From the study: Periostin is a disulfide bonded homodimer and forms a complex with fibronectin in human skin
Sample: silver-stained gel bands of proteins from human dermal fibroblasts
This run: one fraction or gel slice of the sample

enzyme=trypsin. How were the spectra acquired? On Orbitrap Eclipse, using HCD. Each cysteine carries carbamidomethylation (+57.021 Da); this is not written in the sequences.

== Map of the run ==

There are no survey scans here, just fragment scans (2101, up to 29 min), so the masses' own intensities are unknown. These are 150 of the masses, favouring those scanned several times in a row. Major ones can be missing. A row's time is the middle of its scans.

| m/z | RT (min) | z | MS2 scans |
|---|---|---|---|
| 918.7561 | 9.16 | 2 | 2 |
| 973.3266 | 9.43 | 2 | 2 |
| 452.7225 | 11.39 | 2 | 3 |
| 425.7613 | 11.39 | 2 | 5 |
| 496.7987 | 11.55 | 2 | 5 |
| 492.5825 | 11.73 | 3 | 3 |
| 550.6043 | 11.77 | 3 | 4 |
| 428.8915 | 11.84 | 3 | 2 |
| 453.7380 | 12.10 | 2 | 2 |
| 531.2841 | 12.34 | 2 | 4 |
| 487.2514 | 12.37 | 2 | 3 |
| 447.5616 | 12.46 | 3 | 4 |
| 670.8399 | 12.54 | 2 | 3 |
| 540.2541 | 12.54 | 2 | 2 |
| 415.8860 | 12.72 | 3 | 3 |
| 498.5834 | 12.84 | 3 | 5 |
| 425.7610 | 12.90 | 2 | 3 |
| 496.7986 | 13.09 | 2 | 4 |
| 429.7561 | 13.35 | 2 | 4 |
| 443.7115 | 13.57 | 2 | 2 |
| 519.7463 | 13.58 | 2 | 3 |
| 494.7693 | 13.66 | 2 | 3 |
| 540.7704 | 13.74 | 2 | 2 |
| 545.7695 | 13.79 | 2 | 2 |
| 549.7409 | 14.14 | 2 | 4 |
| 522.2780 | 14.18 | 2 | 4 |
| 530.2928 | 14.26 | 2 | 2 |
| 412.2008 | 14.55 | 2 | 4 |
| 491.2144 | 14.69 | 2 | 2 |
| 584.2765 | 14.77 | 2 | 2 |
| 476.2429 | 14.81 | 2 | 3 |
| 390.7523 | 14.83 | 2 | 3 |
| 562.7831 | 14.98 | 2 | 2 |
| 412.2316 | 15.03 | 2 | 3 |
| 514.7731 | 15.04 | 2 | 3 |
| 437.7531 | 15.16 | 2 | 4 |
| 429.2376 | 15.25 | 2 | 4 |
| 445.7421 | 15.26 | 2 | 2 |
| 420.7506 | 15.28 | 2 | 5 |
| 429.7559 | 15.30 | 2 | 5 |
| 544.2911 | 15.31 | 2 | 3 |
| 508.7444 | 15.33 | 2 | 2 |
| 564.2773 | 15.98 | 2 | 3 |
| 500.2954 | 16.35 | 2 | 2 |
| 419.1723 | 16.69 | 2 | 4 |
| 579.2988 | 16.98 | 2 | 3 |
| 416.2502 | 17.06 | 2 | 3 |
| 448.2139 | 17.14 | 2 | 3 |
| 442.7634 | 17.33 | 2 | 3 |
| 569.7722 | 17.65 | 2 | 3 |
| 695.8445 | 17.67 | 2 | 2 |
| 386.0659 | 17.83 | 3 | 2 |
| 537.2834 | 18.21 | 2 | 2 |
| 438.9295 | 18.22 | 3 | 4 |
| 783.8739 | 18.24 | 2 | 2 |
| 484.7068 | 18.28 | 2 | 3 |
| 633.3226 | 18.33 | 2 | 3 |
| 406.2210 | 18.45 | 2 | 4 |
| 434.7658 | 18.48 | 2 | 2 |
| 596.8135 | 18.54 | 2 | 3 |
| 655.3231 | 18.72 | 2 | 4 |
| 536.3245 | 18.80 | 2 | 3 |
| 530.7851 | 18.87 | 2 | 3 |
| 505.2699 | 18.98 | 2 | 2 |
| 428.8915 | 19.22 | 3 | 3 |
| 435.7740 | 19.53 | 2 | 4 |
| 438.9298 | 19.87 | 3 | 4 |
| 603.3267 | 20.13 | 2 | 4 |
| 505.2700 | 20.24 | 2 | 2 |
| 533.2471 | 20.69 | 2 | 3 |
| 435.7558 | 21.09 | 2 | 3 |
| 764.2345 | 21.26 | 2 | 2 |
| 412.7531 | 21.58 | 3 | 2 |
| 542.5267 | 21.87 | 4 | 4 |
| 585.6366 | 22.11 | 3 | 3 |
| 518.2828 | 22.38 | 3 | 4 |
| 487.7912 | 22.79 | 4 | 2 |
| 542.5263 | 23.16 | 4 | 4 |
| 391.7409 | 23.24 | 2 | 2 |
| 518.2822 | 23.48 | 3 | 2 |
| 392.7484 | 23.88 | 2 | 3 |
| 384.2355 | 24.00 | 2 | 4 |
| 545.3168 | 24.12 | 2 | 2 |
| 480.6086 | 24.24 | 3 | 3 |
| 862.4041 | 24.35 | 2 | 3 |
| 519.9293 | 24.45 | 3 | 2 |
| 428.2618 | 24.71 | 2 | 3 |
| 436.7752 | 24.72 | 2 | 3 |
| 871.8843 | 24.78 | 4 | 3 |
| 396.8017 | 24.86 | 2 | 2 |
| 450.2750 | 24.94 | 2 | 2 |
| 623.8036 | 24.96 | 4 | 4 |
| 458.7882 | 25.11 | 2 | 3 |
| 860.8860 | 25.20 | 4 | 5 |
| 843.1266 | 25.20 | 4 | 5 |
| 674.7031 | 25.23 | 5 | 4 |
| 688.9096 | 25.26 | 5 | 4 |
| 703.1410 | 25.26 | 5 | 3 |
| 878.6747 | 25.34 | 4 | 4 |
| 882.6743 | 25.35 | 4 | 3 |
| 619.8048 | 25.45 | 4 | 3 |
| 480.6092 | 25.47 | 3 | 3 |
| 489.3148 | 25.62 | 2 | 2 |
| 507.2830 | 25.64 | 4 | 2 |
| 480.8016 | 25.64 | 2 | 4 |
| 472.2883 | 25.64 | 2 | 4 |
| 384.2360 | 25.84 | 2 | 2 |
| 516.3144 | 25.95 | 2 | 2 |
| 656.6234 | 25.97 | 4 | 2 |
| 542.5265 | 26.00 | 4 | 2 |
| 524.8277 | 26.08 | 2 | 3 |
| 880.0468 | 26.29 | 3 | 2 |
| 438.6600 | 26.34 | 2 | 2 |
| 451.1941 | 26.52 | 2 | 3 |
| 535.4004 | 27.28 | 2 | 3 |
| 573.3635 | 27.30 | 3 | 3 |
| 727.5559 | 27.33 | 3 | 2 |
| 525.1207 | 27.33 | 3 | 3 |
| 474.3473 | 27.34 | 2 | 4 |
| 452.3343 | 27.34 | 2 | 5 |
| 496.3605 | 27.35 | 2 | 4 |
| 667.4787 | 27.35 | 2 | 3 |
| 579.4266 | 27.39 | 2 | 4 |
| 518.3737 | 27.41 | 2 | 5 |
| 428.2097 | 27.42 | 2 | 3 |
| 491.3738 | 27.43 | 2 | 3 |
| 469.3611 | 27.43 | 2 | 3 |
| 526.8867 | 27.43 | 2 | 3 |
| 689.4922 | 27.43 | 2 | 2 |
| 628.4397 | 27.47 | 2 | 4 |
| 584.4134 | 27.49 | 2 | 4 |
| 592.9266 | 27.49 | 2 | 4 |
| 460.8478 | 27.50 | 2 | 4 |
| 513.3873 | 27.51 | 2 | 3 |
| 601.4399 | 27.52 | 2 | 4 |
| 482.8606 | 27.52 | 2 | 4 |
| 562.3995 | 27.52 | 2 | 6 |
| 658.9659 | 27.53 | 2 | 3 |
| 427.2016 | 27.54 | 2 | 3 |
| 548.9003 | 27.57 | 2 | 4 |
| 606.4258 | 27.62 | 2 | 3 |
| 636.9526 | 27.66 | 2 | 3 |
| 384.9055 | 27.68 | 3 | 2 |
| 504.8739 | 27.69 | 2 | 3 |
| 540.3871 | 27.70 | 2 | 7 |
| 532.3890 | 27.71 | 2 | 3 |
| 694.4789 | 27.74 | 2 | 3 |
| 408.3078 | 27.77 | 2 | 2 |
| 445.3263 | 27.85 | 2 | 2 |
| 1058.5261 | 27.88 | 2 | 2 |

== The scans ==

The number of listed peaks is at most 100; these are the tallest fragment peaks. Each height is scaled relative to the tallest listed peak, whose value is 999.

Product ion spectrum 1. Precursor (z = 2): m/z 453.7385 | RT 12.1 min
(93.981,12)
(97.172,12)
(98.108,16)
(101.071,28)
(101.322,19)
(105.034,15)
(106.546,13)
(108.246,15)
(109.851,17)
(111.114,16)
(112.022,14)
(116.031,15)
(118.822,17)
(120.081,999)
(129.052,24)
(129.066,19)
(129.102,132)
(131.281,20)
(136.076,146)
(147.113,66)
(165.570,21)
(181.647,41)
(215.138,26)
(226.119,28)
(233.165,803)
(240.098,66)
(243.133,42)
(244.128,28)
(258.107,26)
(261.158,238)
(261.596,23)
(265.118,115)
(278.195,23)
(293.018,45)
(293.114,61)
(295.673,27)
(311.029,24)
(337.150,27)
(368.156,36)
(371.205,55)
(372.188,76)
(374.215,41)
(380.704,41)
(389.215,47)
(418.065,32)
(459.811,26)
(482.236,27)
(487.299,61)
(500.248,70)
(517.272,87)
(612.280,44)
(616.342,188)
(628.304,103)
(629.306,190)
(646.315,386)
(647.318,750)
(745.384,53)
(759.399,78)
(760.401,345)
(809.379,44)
Putative IDs:
1. FLEQQNK [secure]
Source protein: Keratin, type II cytoskeletal 5 (KRT5, P13647) (or a close relative), a common contaminant
Labelled peaks: {"y1": 147.113, "y3": 389.215, "y4": 517.272, "y6": 759.399, "b2": 261.158, "b5": 646.315, "y1-H2O": 129.102, "y2-NH3": 244.128, "y6-H2O^2+": 371.205, "b3-H2O": 372.188, "b4-H2O": 500.248, "b5-H2O": 628.304, "a2": 233.165, "internal LE-CO": 215.138, "internal EQ-H2O": 240.098, "internal LE": 243.133, "internal EQ": 258.107, "imm. Q": 101.071, "imm. F": 120.081}

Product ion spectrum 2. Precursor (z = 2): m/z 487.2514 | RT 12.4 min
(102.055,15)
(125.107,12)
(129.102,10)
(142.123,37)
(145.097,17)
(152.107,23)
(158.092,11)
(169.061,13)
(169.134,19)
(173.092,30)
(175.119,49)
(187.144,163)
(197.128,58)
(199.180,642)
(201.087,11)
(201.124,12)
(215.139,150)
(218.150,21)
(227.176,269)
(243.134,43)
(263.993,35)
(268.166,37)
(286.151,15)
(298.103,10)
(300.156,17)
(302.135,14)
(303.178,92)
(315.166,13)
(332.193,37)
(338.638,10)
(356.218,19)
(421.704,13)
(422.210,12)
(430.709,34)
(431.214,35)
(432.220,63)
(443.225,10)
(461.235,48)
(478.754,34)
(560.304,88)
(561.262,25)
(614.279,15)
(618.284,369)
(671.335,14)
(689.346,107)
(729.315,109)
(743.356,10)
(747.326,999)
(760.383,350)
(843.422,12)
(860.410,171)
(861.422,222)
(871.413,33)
Putative IDs:
1. LLEGEEQR [secure]
Source protein: Keratin, type II cuticular Hb3 (KRT83, P78385) (or a close relative), a common contaminant
Labelled peaks: {"y1": 175.119, "y2": 303.178, "y3": 432.220, "y4": 561.262, "y5": 618.284, "y6": 747.326, "y7": 860.410, "y7^2+": 430.709, "b2": 227.176, "b3": 356.218, "y1-NH3": 158.092, "y2-NH3": 286.151, "y6-H2O": 729.315, "y7-H2O^2+": 421.704, "a2": 199.180, "internal LE-CO": 215.139, "internal LE": 243.134, "internal LEG": 300.156, "imm. E": 102.055, "y7^2+ isotope": 431.214}

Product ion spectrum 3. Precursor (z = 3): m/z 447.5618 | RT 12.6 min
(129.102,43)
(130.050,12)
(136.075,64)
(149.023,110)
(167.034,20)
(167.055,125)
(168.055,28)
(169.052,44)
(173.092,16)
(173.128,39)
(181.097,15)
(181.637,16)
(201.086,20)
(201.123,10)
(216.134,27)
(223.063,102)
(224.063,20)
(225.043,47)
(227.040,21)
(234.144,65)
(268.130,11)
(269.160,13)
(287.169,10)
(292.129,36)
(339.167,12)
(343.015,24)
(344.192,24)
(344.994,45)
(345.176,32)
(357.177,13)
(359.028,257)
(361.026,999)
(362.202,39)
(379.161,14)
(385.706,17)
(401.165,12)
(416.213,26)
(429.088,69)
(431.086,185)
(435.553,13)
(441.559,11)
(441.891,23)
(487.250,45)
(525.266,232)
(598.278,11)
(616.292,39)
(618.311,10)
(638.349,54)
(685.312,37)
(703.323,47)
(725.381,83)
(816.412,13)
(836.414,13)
Putative IDs:
1. SKAEAESLYQSK [secure]
Source protein: Keratin, type II cytoskeletal 1 (KRT1, P04264) (or a close relative), a common contaminant
Labelled peaks: {"y2": 234.144, "y3": 362.202, "y4": 525.266, "y5": 638.349, "y6": 725.381, "b2": 216.134, "b3": 287.169, "b4": 416.213, "b5": 487.250, "b6": 616.292, "b7": 703.323, "b8": 816.412, "y1-H2O": 129.102, "y3-H2O": 344.192, "y3-NH3": 345.176, "y3-NH3^2+": 173.092, "y7-H2O": 836.414, "y11-H2O^2+": 618.311, "b3-H2O": 269.160, "b6-H2O": 598.278, "b7-H2O": 685.312, "p-H2O^3+": 441.559, "internal YQS": 379.161, "internal AEAE": 401.165, "imm. Y": 136.075}

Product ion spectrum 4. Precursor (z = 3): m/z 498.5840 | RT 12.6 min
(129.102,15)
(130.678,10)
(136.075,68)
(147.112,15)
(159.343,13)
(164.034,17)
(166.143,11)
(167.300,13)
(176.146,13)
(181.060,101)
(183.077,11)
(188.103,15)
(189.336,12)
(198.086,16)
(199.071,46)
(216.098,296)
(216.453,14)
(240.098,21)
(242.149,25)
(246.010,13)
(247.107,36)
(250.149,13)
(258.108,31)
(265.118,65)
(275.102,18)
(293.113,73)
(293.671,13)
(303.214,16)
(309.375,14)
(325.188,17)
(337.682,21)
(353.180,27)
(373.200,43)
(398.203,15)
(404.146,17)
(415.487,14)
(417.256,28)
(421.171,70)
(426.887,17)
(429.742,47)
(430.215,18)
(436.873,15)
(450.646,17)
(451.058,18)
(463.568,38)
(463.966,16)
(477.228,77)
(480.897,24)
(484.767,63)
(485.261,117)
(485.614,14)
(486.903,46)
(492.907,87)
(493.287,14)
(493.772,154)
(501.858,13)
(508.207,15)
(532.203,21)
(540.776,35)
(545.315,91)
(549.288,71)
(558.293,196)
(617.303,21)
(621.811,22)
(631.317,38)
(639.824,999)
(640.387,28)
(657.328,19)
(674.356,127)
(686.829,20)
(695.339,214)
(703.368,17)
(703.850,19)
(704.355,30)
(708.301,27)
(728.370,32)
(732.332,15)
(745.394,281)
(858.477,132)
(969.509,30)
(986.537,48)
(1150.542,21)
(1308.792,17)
Putative IDs:
1. SQYEQLAEQNRK [secure]
Source protein: Keratin, type I cytoskeletal 10 (KRT10, P13645) (or a close relative), a common contaminant
Labelled peaks: {"y1": 147.112, "y2": 303.214, "y3": 417.256, "y4": 545.315, "y5": 674.356, "y5^2+": 337.682, "y6": 745.394, "y6^2+": 373.200, "y7": 858.477, "y7^2+": 429.742, "y8": 986.537, "y8^2+": 493.772, "y9^2+": 558.293, "y10^2+": 639.824, "y10^3+": 426.887, "y11^2+": 703.850, "b2": 216.098, "b4": 508.207, "y1-H2O": 129.102, "y5-NH3": 657.328, "y6-NH3": 728.370, "y8-NH3": 969.509, "y8-H2O^2+": 484.767, "y8-NH3^2+": 485.261, "y9-H2O^2+": 549.288, "y10-NH3^2+": 631.317, "y11-NH3^2+": 695.339, "b2-H2O": 198.086, "b2-NH3": 199.071, "a2": 188.103, "p-NH3^3+": 492.907, "internal EQ-H2O": 240.098, "internal QL": 242.149, "internal EQ": 258.108, "internal YE-CO": 265.118, "internal YE-H2O": 275.102, "internal YE": 293.113, "internal QYE": 421.171, "imm. Y": 136.075, "y11^2+ isotope": 704.355}

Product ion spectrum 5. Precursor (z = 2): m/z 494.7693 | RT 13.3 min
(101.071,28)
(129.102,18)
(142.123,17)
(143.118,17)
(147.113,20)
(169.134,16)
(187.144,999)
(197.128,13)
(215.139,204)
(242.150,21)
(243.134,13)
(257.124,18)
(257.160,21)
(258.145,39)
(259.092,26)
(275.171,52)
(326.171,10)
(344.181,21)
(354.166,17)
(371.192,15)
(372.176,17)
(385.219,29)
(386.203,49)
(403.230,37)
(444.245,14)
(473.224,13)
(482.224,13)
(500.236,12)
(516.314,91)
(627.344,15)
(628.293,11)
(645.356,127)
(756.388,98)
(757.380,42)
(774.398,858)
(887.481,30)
Putative IDs:
1. TIEELQQK [secure]
Labelled peaks: {"y1": 147.113, "y2": 275.171, "y3": 403.230, "y4": 516.314, "y5": 645.356, "y6": 774.398, "y7": 887.481, "y7^2+": 444.245, "b2": 215.139, "b3": 344.181, "b4": 473.224, "y1-H2O": 129.102, "y2-H2O": 257.160, "y2-NH3": 258.145, "y3-H2O": 385.219, "y3-NH3": 386.203, "y5-H2O": 627.344, "y6-H2O": 756.388, "b2-H2O": 197.128, "b3-H2O": 326.171, "a2": 187.144, "internal LQ": 242.150, "internal IE": 243.134, "internal QQ": 257.124, "internal EE": 259.092, "internal IEE-H2O": 354.166, "internal ELQ": 371.192, "internal IEE": 372.176, "internal EELQ": 500.236, "imm. Q": 101.071}

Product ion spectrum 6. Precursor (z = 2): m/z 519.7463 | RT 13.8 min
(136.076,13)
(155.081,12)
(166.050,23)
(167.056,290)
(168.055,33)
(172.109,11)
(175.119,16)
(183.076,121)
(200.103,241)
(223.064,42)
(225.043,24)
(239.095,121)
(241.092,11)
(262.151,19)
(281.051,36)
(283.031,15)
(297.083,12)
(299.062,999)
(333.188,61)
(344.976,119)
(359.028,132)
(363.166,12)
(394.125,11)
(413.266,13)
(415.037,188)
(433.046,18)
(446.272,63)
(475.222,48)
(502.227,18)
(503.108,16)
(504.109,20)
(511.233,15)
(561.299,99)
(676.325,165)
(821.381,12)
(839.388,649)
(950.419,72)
Putative IDs:
1. AQYDDIASR [secure]
Labelled peaks: {"y1": 175.119, "y2": 262.151, "y3": 333.188, "y4": 446.272, "y5": 561.299, "y6": 676.325, "y7": 839.388, "b2": 200.103, "b3": 363.166, "y7-H2O": 821.381, "y8-NH3": 950.419, "y8-H2O^2+": 475.222, "b2-NH3": 183.076, "a2": 172.109, "p-NH3^2+": 511.233, "internal YDD": 394.125, "imm. Y": 136.076}

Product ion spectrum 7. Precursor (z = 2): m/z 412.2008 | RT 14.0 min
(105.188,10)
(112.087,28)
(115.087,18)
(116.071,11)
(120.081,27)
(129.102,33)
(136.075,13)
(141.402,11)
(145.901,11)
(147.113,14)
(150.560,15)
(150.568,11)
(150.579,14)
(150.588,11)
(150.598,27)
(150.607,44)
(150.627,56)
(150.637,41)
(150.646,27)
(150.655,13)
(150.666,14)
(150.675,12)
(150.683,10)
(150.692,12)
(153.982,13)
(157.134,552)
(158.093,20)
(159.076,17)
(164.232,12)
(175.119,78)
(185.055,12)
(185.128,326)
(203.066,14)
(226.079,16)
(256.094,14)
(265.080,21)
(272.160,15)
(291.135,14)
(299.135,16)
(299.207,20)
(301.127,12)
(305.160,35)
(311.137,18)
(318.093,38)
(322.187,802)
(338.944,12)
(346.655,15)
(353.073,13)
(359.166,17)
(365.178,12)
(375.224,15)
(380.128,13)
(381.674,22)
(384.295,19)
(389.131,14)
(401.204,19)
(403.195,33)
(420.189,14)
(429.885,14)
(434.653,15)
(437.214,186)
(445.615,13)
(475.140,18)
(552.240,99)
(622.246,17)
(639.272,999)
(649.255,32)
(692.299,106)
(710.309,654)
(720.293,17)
Putative IDs:
1. LASDDFR [secure]
Source protein: Keratin, type I cuticular Ha3-I (KRT33A, O76009) (or a close relative), a common contaminant
Labelled peaks: {"y1": 175.119, "y2": 322.187, "y3": 437.214, "y4": 552.240, "y5": 639.272, "y6": 710.309, "b2": 185.128, "b3": 272.160, "y1-NH3": 158.093, "y2-NH3": 305.160, "y3-NH3": 420.189, "y5-NH3": 622.246, "y5-H2O^2+": 311.137, "y6-H2O": 692.299, "y6-H2O^2+": 346.655, "a2": 157.134, "p-H2O^2+": 403.195, "internal AS": 159.076, "internal SD-H2O": 185.055, "internal SD": 203.066, "internal SDD": 318.093, "internal ASDD": 389.131, "imm. R-NH3": 112.087, "imm. F": 120.081}

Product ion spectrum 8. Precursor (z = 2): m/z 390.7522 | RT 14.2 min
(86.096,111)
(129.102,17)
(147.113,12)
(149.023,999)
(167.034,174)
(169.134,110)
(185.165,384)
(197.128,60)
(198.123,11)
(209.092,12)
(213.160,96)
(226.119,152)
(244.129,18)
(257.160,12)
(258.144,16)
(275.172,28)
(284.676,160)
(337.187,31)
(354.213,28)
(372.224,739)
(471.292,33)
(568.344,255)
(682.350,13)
Putative IDs:
1. VLPVPQK [secure]
Source protein: Beta-casein (CSN2, P02666, Bos taurus), a common contaminant
Labelled peaks: {"y1": 147.113, "y2": 275.172, "y3": 372.224, "y4": 471.292, "y5": 568.344, "y5^2+": 284.676, "b2": 213.160, "y1-H2O": 129.102, "y2-H2O": 257.160, "y2-NH3": 258.144, "y3-H2O": 354.213, "a2": 185.165, "internal PV-CO": 169.134, "internal PV": 197.128, "internal PQ-CO": 198.123, "internal PQ": 226.119, "imm. L/I": 86.096}

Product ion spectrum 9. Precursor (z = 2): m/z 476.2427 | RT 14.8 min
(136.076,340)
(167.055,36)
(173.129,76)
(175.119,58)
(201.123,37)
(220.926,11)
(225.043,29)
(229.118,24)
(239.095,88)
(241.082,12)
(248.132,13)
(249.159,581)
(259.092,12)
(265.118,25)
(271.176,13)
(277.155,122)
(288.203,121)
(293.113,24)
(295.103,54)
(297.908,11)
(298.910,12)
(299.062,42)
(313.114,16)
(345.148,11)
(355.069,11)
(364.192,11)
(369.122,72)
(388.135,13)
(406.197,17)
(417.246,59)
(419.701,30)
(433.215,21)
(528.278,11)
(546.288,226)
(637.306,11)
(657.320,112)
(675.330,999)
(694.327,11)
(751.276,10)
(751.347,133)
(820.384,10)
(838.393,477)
Putative IDs:
1. LYEEEIR [favoured]
2. LYEEELR [outside chance]
The sequence fits with Ile and with Leu.
Source protein: Keratin, type II cytoskeletal 8 (KRT8, P05787) (or a close relative)
Labelled peaks, assuming the first: {"y1": 175.119, "y2": 288.203, "y3": 417.246, "y4": 546.288, "y5": 675.330, "y6": 838.393, "y6^2+": 419.701, "b2": 277.155, "b3": 406.197, "y2-NH3": 271.176, "y4-H2O": 528.278, "y5-H2O": 657.320, "y6-H2O": 820.384, "a2": 249.159, "internal EE-H2O": 241.082, "internal EE": 259.092, "internal YE-CO": 265.118, "internal YE": 293.113, "internal EEE": 388.135, "imm. Y": 136.076}

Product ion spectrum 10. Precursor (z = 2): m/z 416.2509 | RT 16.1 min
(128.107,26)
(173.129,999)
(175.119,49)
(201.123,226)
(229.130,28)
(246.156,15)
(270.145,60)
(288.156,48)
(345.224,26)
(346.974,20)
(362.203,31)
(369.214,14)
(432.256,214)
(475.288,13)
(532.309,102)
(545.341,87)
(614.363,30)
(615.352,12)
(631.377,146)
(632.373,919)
Putative IDs:
1. SLVGLGGTK [secure]
Source protein: Keratin, type II cytoskeletal 2 epidermal (KRT2, P35908) (or a close relative), a common contaminant
Labelled peaks: {"y4": 362.203, "y5": 475.288, "y6": 532.309, "y7": 631.377, "b2": 201.123, "y3-NH3": 288.156, "a2": 173.129}

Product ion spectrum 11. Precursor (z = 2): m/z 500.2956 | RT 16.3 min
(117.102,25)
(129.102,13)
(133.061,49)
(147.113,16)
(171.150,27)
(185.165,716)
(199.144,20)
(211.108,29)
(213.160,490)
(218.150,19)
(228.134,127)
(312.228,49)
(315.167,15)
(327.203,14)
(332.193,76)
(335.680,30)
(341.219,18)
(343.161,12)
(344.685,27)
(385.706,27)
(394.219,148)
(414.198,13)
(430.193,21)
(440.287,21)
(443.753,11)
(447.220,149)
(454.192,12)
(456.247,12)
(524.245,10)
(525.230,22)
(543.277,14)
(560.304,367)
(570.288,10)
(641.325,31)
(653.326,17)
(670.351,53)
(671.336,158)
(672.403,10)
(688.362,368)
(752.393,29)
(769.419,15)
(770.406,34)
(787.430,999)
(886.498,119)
Putative IDs:
1. LVVQIDNAK [secure]
Labelled peaks: {"y1": 147.113, "y2": 218.150, "y3": 332.193, "y4": 447.220, "y5": 560.304, "y6": 688.362, "y6^2+": 344.685, "y7": 787.430, "y7^2+": 394.219, "y8": 886.498, "y8^2+": 443.753, "b2": 213.160, "b3": 312.228, "b4": 440.287, "y1-H2O": 129.102, "y3-NH3": 315.167, "y4-NH3": 430.193, "y5-NH3": 543.277, "y6-H2O": 670.351, "y6-NH3": 671.336, "y6-H2O^2+": 335.680, "y7-H2O": 769.419, "y7-NH3": 770.406, "y7-NH3^2+": 385.706, "a2": 185.165, "internal VV-CO": 171.150, "internal VV": 199.144, "internal VQ": 228.134, "internal VVQ": 327.203, "internal VQI": 341.219, "internal IDN": 343.161, "internal IDNA": 414.198, "internal VQID": 456.247}

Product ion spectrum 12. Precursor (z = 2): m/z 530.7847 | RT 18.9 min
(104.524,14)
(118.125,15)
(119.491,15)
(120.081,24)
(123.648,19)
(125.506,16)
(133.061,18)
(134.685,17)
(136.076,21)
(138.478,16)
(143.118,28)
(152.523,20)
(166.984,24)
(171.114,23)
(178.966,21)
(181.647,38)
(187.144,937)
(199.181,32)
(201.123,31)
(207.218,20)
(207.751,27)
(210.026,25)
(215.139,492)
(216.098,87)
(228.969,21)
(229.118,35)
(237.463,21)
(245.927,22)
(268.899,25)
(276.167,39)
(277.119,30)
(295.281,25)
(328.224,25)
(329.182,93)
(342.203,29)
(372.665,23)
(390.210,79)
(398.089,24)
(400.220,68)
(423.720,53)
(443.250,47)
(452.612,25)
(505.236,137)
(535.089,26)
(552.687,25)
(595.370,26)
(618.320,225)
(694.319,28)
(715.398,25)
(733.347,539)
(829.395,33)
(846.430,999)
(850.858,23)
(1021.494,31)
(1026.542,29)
Putative IDs:
1. TLLDIDNTR [secure]
Source protein: Keratin, type I cytoskeletal 9 (KRT9, P35527) (or a close relative), a common contaminant
Labelled peaks: {"y2": 276.167, "y3": 390.210, "y4": 505.236, "y5": 618.320, "y6": 733.347, "y7": 846.430, "y7^2+": 423.720, "b2": 215.139, "b3": 328.224, "b4": 443.250, "a2": 187.144, "internal LD-CO": 201.123, "internal NT": 216.098, "internal LD": 229.118, "internal LLD": 342.203}

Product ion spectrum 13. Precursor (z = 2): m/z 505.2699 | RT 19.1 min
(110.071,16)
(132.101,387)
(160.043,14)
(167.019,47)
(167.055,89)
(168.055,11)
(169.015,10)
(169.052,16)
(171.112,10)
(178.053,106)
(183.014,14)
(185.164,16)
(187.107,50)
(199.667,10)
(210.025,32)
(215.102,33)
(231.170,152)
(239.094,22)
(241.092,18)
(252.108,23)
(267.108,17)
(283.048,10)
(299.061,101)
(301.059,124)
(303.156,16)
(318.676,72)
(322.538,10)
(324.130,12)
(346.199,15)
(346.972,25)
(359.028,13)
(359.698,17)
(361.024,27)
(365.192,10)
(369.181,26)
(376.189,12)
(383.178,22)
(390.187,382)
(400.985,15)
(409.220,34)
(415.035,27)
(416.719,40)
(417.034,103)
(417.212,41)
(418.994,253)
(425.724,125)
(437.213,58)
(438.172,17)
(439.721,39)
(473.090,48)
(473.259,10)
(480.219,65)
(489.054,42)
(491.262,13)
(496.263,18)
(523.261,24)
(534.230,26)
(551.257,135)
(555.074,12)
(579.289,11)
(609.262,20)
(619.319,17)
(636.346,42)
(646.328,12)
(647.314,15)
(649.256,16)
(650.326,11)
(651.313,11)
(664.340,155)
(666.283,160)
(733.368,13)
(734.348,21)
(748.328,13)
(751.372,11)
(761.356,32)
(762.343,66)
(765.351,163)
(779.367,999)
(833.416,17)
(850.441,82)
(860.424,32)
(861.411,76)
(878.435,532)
Putative IDs:
1. LGEHNIDVL [secure]
Source protein: Trypsin (P00761, Sus scrofa), a common contaminant
Labelled peaks: {"y1": 132.101, "y2": 231.170, "y3": 346.199, "b2": 171.112, "b4": 437.213, "b5": 551.257, "b6": 664.340, "b7": 779.367, "b7^2+": 390.187, "b8": 878.435, "b8^2+": 439.721, "b5-NH3": 534.230, "b6-H2O": 646.328, "b6-NH3": 647.314, "b7-H2O": 761.356, "b7-NH3": 762.343, "b8-H2O": 860.424, "b8-NH3": 861.411, "a4": 409.220, "a5": 523.261, "a6": 636.346, "a7": 751.372, "a8": 850.441, "p-H2O^2+": 496.263, "internal DV-CO": 187.107, "internal DV": 215.102, "internal HN": 252.108, "internal EH": 267.108, "internal GEH": 324.130, "internal HNI": 365.192, "internal GEHN": 438.172, "internal HNID": 480.219, "imm. H": 110.071}

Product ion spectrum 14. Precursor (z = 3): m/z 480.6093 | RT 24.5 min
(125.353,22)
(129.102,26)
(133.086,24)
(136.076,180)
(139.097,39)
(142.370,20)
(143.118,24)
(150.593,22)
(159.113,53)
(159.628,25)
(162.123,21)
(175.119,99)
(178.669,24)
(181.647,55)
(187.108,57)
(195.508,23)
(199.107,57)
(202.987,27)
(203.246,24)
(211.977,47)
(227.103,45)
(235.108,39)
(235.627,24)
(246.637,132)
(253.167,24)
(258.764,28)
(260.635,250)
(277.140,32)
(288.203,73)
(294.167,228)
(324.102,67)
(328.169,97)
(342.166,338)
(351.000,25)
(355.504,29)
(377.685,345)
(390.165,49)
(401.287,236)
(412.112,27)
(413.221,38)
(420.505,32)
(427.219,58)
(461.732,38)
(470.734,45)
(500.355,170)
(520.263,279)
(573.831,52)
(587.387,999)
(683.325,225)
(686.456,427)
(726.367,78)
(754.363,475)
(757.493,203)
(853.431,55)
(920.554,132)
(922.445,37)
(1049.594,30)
Putative IDs:
1. RHPEYAVSVLLR [secure]
Source protein: Albumin (ALB, P02769, Bos taurus), a common contaminant
Labelled peaks: {"y1": 175.119, "y2": 288.203, "y3": 401.287, "y4": 500.355, "y5": 587.387, "y6": 686.456, "y7": 757.493, "y8": 920.554, "y9": 1049.594, "y10^2+": 573.831, "b2": 294.167, "b4": 520.263, "b4^2+": 260.635, "b5": 683.325, "b5^2+": 342.166, "b6": 754.363, "b6^2+": 377.685, "b7": 853.431, "b7^2+": 427.219, "b8^2+": 470.734, "b2-NH3": 277.140, "b3-H2O^2+": 187.108, "b8-H2O": 922.445, "b8-H2O^2+": 461.732, "a6": 726.367, "internal PE-CO": 199.107, "internal PE": 227.103, "internal YA": 235.108, "internal PEY": 390.165, "imm. Y": 136.076}

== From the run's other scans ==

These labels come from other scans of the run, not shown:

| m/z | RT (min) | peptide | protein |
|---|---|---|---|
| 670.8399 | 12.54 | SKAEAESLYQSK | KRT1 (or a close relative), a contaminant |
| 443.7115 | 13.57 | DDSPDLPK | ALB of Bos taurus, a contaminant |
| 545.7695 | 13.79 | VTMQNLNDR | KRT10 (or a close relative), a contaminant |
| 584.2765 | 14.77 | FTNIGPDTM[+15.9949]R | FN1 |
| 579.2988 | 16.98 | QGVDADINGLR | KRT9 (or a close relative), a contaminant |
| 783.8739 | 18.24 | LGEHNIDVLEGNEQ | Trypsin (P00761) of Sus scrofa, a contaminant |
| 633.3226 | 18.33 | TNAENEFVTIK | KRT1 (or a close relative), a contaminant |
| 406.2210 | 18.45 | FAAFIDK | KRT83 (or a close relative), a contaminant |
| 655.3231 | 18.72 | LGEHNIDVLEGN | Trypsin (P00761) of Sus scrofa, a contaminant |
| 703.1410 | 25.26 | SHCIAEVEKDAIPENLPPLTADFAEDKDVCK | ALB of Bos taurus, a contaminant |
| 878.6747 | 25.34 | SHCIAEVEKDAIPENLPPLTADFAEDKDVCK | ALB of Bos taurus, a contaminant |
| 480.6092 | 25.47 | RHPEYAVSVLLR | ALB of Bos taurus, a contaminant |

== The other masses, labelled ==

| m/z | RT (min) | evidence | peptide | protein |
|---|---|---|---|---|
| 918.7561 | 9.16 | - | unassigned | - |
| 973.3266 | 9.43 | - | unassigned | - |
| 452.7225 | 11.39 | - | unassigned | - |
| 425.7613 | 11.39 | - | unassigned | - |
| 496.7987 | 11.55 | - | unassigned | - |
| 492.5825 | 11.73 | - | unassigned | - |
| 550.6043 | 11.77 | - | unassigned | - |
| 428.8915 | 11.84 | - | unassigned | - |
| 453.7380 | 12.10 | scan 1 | FLEQQNK | KRT5 (or a close relative), a contaminant |
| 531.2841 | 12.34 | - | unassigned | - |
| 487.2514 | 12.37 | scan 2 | LLEGEEQR | KRT83 (or a close relative), a contaminant |
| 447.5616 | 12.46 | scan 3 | SKAEAESLYQSK | KRT1 (or a close relative), a contaminant |
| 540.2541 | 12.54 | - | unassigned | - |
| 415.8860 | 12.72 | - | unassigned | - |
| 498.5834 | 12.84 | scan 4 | SQYEQLAEQNRK | KRT10 (or a close relative), a contaminant |
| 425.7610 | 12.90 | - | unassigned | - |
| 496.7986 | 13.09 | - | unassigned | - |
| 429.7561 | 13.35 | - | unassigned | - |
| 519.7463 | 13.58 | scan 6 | AQYDDIASR | - |
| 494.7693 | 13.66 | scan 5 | TIEELQQK | - |
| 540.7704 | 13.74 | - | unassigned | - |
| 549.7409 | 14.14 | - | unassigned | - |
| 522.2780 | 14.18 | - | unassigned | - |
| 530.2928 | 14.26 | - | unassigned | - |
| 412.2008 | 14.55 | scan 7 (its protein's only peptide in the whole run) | LASDDFR | KRT33A (or a close relative), a contaminant (rests on one peptide) |
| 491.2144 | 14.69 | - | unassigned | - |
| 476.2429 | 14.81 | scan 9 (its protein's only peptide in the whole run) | LYEEEIR (I or L uncertain) | KRT8 (or a close relative) (rests on one peptide) |
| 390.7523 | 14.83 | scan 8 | VLPVPQK | CSN2 of Bos taurus, a contaminant |
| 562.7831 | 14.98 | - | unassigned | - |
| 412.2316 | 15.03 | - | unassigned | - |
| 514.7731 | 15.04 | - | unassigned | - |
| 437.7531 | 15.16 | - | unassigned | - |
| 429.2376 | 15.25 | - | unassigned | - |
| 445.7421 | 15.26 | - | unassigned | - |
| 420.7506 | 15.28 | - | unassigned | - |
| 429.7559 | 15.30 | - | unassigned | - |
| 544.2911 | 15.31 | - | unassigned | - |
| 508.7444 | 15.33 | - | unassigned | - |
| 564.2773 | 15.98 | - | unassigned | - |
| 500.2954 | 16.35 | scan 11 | LVVQIDNAK | - |
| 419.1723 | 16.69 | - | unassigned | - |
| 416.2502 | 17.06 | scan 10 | SLVGLGGTK | KRT2 (or a close relative), a contaminant |
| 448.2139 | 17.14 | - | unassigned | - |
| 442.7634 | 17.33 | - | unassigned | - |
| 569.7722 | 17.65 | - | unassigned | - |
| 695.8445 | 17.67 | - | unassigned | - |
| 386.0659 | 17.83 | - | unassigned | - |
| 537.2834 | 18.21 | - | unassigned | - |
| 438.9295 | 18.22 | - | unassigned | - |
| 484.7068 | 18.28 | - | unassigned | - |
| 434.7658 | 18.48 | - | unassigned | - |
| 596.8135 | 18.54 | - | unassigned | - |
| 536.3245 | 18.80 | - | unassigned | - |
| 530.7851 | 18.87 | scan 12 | TLLDIDNTR | KRT9 (or a close relative), a contaminant |
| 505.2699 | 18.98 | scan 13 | LGEHNIDVL | Trypsin (P00761) of Sus scrofa, a contaminant |
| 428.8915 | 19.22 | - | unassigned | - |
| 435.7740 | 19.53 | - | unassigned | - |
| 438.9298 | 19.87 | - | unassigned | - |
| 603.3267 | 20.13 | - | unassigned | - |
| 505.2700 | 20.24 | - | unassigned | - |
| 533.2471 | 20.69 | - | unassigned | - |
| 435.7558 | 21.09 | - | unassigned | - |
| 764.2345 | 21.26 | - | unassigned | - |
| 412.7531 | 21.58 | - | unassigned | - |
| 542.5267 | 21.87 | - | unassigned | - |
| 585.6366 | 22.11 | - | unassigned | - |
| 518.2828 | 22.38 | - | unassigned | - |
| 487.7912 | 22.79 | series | probably a PEG-type polymer or detergent, one of a series with steps of C2H4O | - |
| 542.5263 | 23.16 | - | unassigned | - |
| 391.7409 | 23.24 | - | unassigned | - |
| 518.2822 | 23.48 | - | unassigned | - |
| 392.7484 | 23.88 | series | probably a PEG-type polymer or detergent, one of a series with steps of C2H4O | - |
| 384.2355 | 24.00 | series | probably a PEG-type polymer or detergent, one of a series with steps of C2H4O | - |
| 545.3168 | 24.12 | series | probably a PEG-type polymer or detergent, one of a series with steps of C2H4O | - |
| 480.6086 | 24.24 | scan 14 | RHPEYAVSVLLR | ALB of Bos taurus, a contaminant |
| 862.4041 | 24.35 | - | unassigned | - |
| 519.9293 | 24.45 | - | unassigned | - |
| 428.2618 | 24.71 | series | probably a PEG-type polymer or detergent, one of a series with steps of C2H4O | - |
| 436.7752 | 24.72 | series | probably a PEG-type polymer or detergent, one of a series with steps of C2H4O | - |
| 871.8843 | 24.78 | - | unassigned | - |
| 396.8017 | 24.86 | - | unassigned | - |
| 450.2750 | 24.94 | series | probably a PEG-type polymer or detergent, one of a series with steps of C2H4O | - |
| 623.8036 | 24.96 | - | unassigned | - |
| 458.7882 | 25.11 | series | probably a PEG-type polymer or detergent, one of a series with steps of C2H4O | - |
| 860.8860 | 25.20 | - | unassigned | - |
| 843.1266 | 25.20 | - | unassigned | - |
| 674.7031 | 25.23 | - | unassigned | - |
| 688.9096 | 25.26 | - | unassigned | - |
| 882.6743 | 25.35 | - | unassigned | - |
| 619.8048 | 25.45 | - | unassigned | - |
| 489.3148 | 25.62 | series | probably a PEG-type polymer or detergent, one of a series with steps of C2H4O | - |
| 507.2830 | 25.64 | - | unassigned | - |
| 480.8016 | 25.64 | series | probably a PEG-type polymer or detergent, one of a series with steps of C2H4O | - |
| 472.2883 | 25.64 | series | probably a PEG-type polymer or detergent, one of a series with steps of C2H4O | - |
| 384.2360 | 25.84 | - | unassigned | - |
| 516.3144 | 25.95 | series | probably a PEG-type polymer or detergent, one of a series with steps of C2H4O | - |
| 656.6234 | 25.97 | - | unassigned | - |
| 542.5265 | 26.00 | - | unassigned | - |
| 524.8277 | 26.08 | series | probably a PEG-type polymer or detergent, one of a series with steps of C2H4O | - |
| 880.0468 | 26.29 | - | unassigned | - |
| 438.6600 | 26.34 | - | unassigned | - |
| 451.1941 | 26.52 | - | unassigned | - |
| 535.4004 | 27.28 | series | probably a PEG-type polymer or detergent, one of a series with steps of C2H4O | - |
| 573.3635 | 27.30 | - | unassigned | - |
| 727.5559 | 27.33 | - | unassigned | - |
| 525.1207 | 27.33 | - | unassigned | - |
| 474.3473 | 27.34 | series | probably a PEG-type polymer or detergent, one of a series with steps of C2H4O | - |
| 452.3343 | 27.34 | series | probably a PEG-type polymer or detergent, one of a series with steps of C2H4O | - |
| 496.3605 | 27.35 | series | probably a PEG-type polymer or detergent, one of a series with steps of C2H4O | - |
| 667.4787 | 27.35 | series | probably a PEG-type polymer or detergent, one of a series with steps of C2H4O | - |
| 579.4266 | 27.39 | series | probably a PEG-type polymer or detergent, one of a series with steps of C2H4O | - |
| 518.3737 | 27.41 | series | probably a PEG-type polymer or detergent, one of a series with steps of C2H4O | - |
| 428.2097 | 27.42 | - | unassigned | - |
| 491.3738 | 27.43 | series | probably a PEG-type polymer or detergent, one of a series with steps of C2H4O | - |
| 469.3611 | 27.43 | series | probably a PEG-type polymer or detergent, one of a series with steps of C2H4O | - |
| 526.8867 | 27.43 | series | probably a PEG-type polymer or detergent, one of a series with steps of C2H4O | - |
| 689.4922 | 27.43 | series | probably a PEG-type polymer or detergent, one of a series with steps of C2H4O | - |
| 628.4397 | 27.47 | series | probably a PEG-type polymer or detergent, one of a series with steps of C2H4O | - |
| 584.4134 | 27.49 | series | probably a PEG-type polymer or detergent, one of a series with steps of C2H4O | - |
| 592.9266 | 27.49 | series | probably a PEG-type polymer or detergent, one of a series with steps of C2H4O | - |
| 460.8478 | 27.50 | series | probably a PEG-type polymer or detergent, one of a series with steps of C2H4O | - |
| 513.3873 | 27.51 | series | probably a PEG-type polymer or detergent, one of a series with steps of C2H4O | - |
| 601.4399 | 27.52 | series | probably a PEG-type polymer or detergent, one of a series with steps of C2H4O | - |
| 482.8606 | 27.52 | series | probably a PEG-type polymer or detergent, one of a series with steps of C2H4O | - |
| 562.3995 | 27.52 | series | probably a PEG-type polymer or detergent, one of a series with steps of C2H4O | - |
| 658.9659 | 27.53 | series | probably a PEG-type polymer or detergent, one of a series with steps of C2H4O | - |
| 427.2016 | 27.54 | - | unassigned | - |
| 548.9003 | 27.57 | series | probably a PEG-type polymer or detergent, one of a series with steps of C2H4O | - |
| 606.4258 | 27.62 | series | probably a PEG-type polymer or detergent, one of a series with steps of C2H4O | - |
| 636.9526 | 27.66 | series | probably a PEG-type polymer or detergent, one of a series with steps of C2H4O | - |
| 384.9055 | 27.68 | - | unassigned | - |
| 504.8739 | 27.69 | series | probably a PEG-type polymer or detergent, one of a series with steps of C2H4O | - |
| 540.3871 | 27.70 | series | probably a PEG-type polymer or detergent, one of a series with steps of C2H4O | - |
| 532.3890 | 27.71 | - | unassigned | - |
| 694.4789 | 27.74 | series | probably a PEG-type polymer or detergent, one of a series with steps of C2H4O | - |
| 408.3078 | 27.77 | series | probably a PEG-type polymer or detergent, one of a series with steps of C2H4O | - |
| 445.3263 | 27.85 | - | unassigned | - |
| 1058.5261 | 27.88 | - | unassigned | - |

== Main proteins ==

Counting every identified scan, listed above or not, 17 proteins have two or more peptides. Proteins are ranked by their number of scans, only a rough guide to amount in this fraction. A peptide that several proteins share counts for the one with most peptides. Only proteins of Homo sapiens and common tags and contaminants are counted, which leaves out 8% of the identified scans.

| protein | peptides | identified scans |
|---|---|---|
| Trypsin (P00761, Sus scrofa), a common contaminant | 13 | 92 |
| Keratin, type II cytoskeletal 1 (KRT1, P04264), a common contaminant | 21 | 43 |
| Keratin, type I cytoskeletal 10 (KRT10, P13645), a common contaminant | 14 | 21 |
| Keratin, type I cytoskeletal 9 (KRT9, P35527), a common contaminant | 12 | 21 |
| Albumin (ALB, P02769, Bos taurus), a common contaminant | 7 | 19 |
| Keratin, type II cytoskeletal 2 epidermal (KRT2, P35908), a common contaminant | 13 | 16 |
| Keratin, type II cuticular Hb3 (KRT83, P78385) (or a close relative), a common contaminant | 9 | 14 |
| Collagen alpha-1(I) chain (COL1A1, P02452) | 10 | 12 |
| Fibronectin (FN1, P02751) | 5 | 6 |
| Keratin, type II cytoskeletal 5 (KRT5, P13647), a common contaminant | 3 | 5 |
| Keratin, type I cytoskeletal 14 (KRT14, P02533), a common contaminant | 4 | 4 |
| Beta-lactoglobulin (LGB, P02754, Bos taurus), a common contaminant | 3 | 4 |
| Calmodulin-like protein 5 (CALML5, Q9NZT1), a common contaminant | 2 | 2 |
| Keratin, type II cytoskeletal 6B (KRT6B, P04259) (or a close relative), a common contaminant | 2 | 2 |
| Dermcidin (DCD, P81605), a common contaminant | 2 | 2 |
| Protein Shroom3 (SHROOM3, Q8TF72) | 2 | 2 |
| Beta-casein (CSN2, P02666, Bos taurus), a common contaminant | 2 | 2 |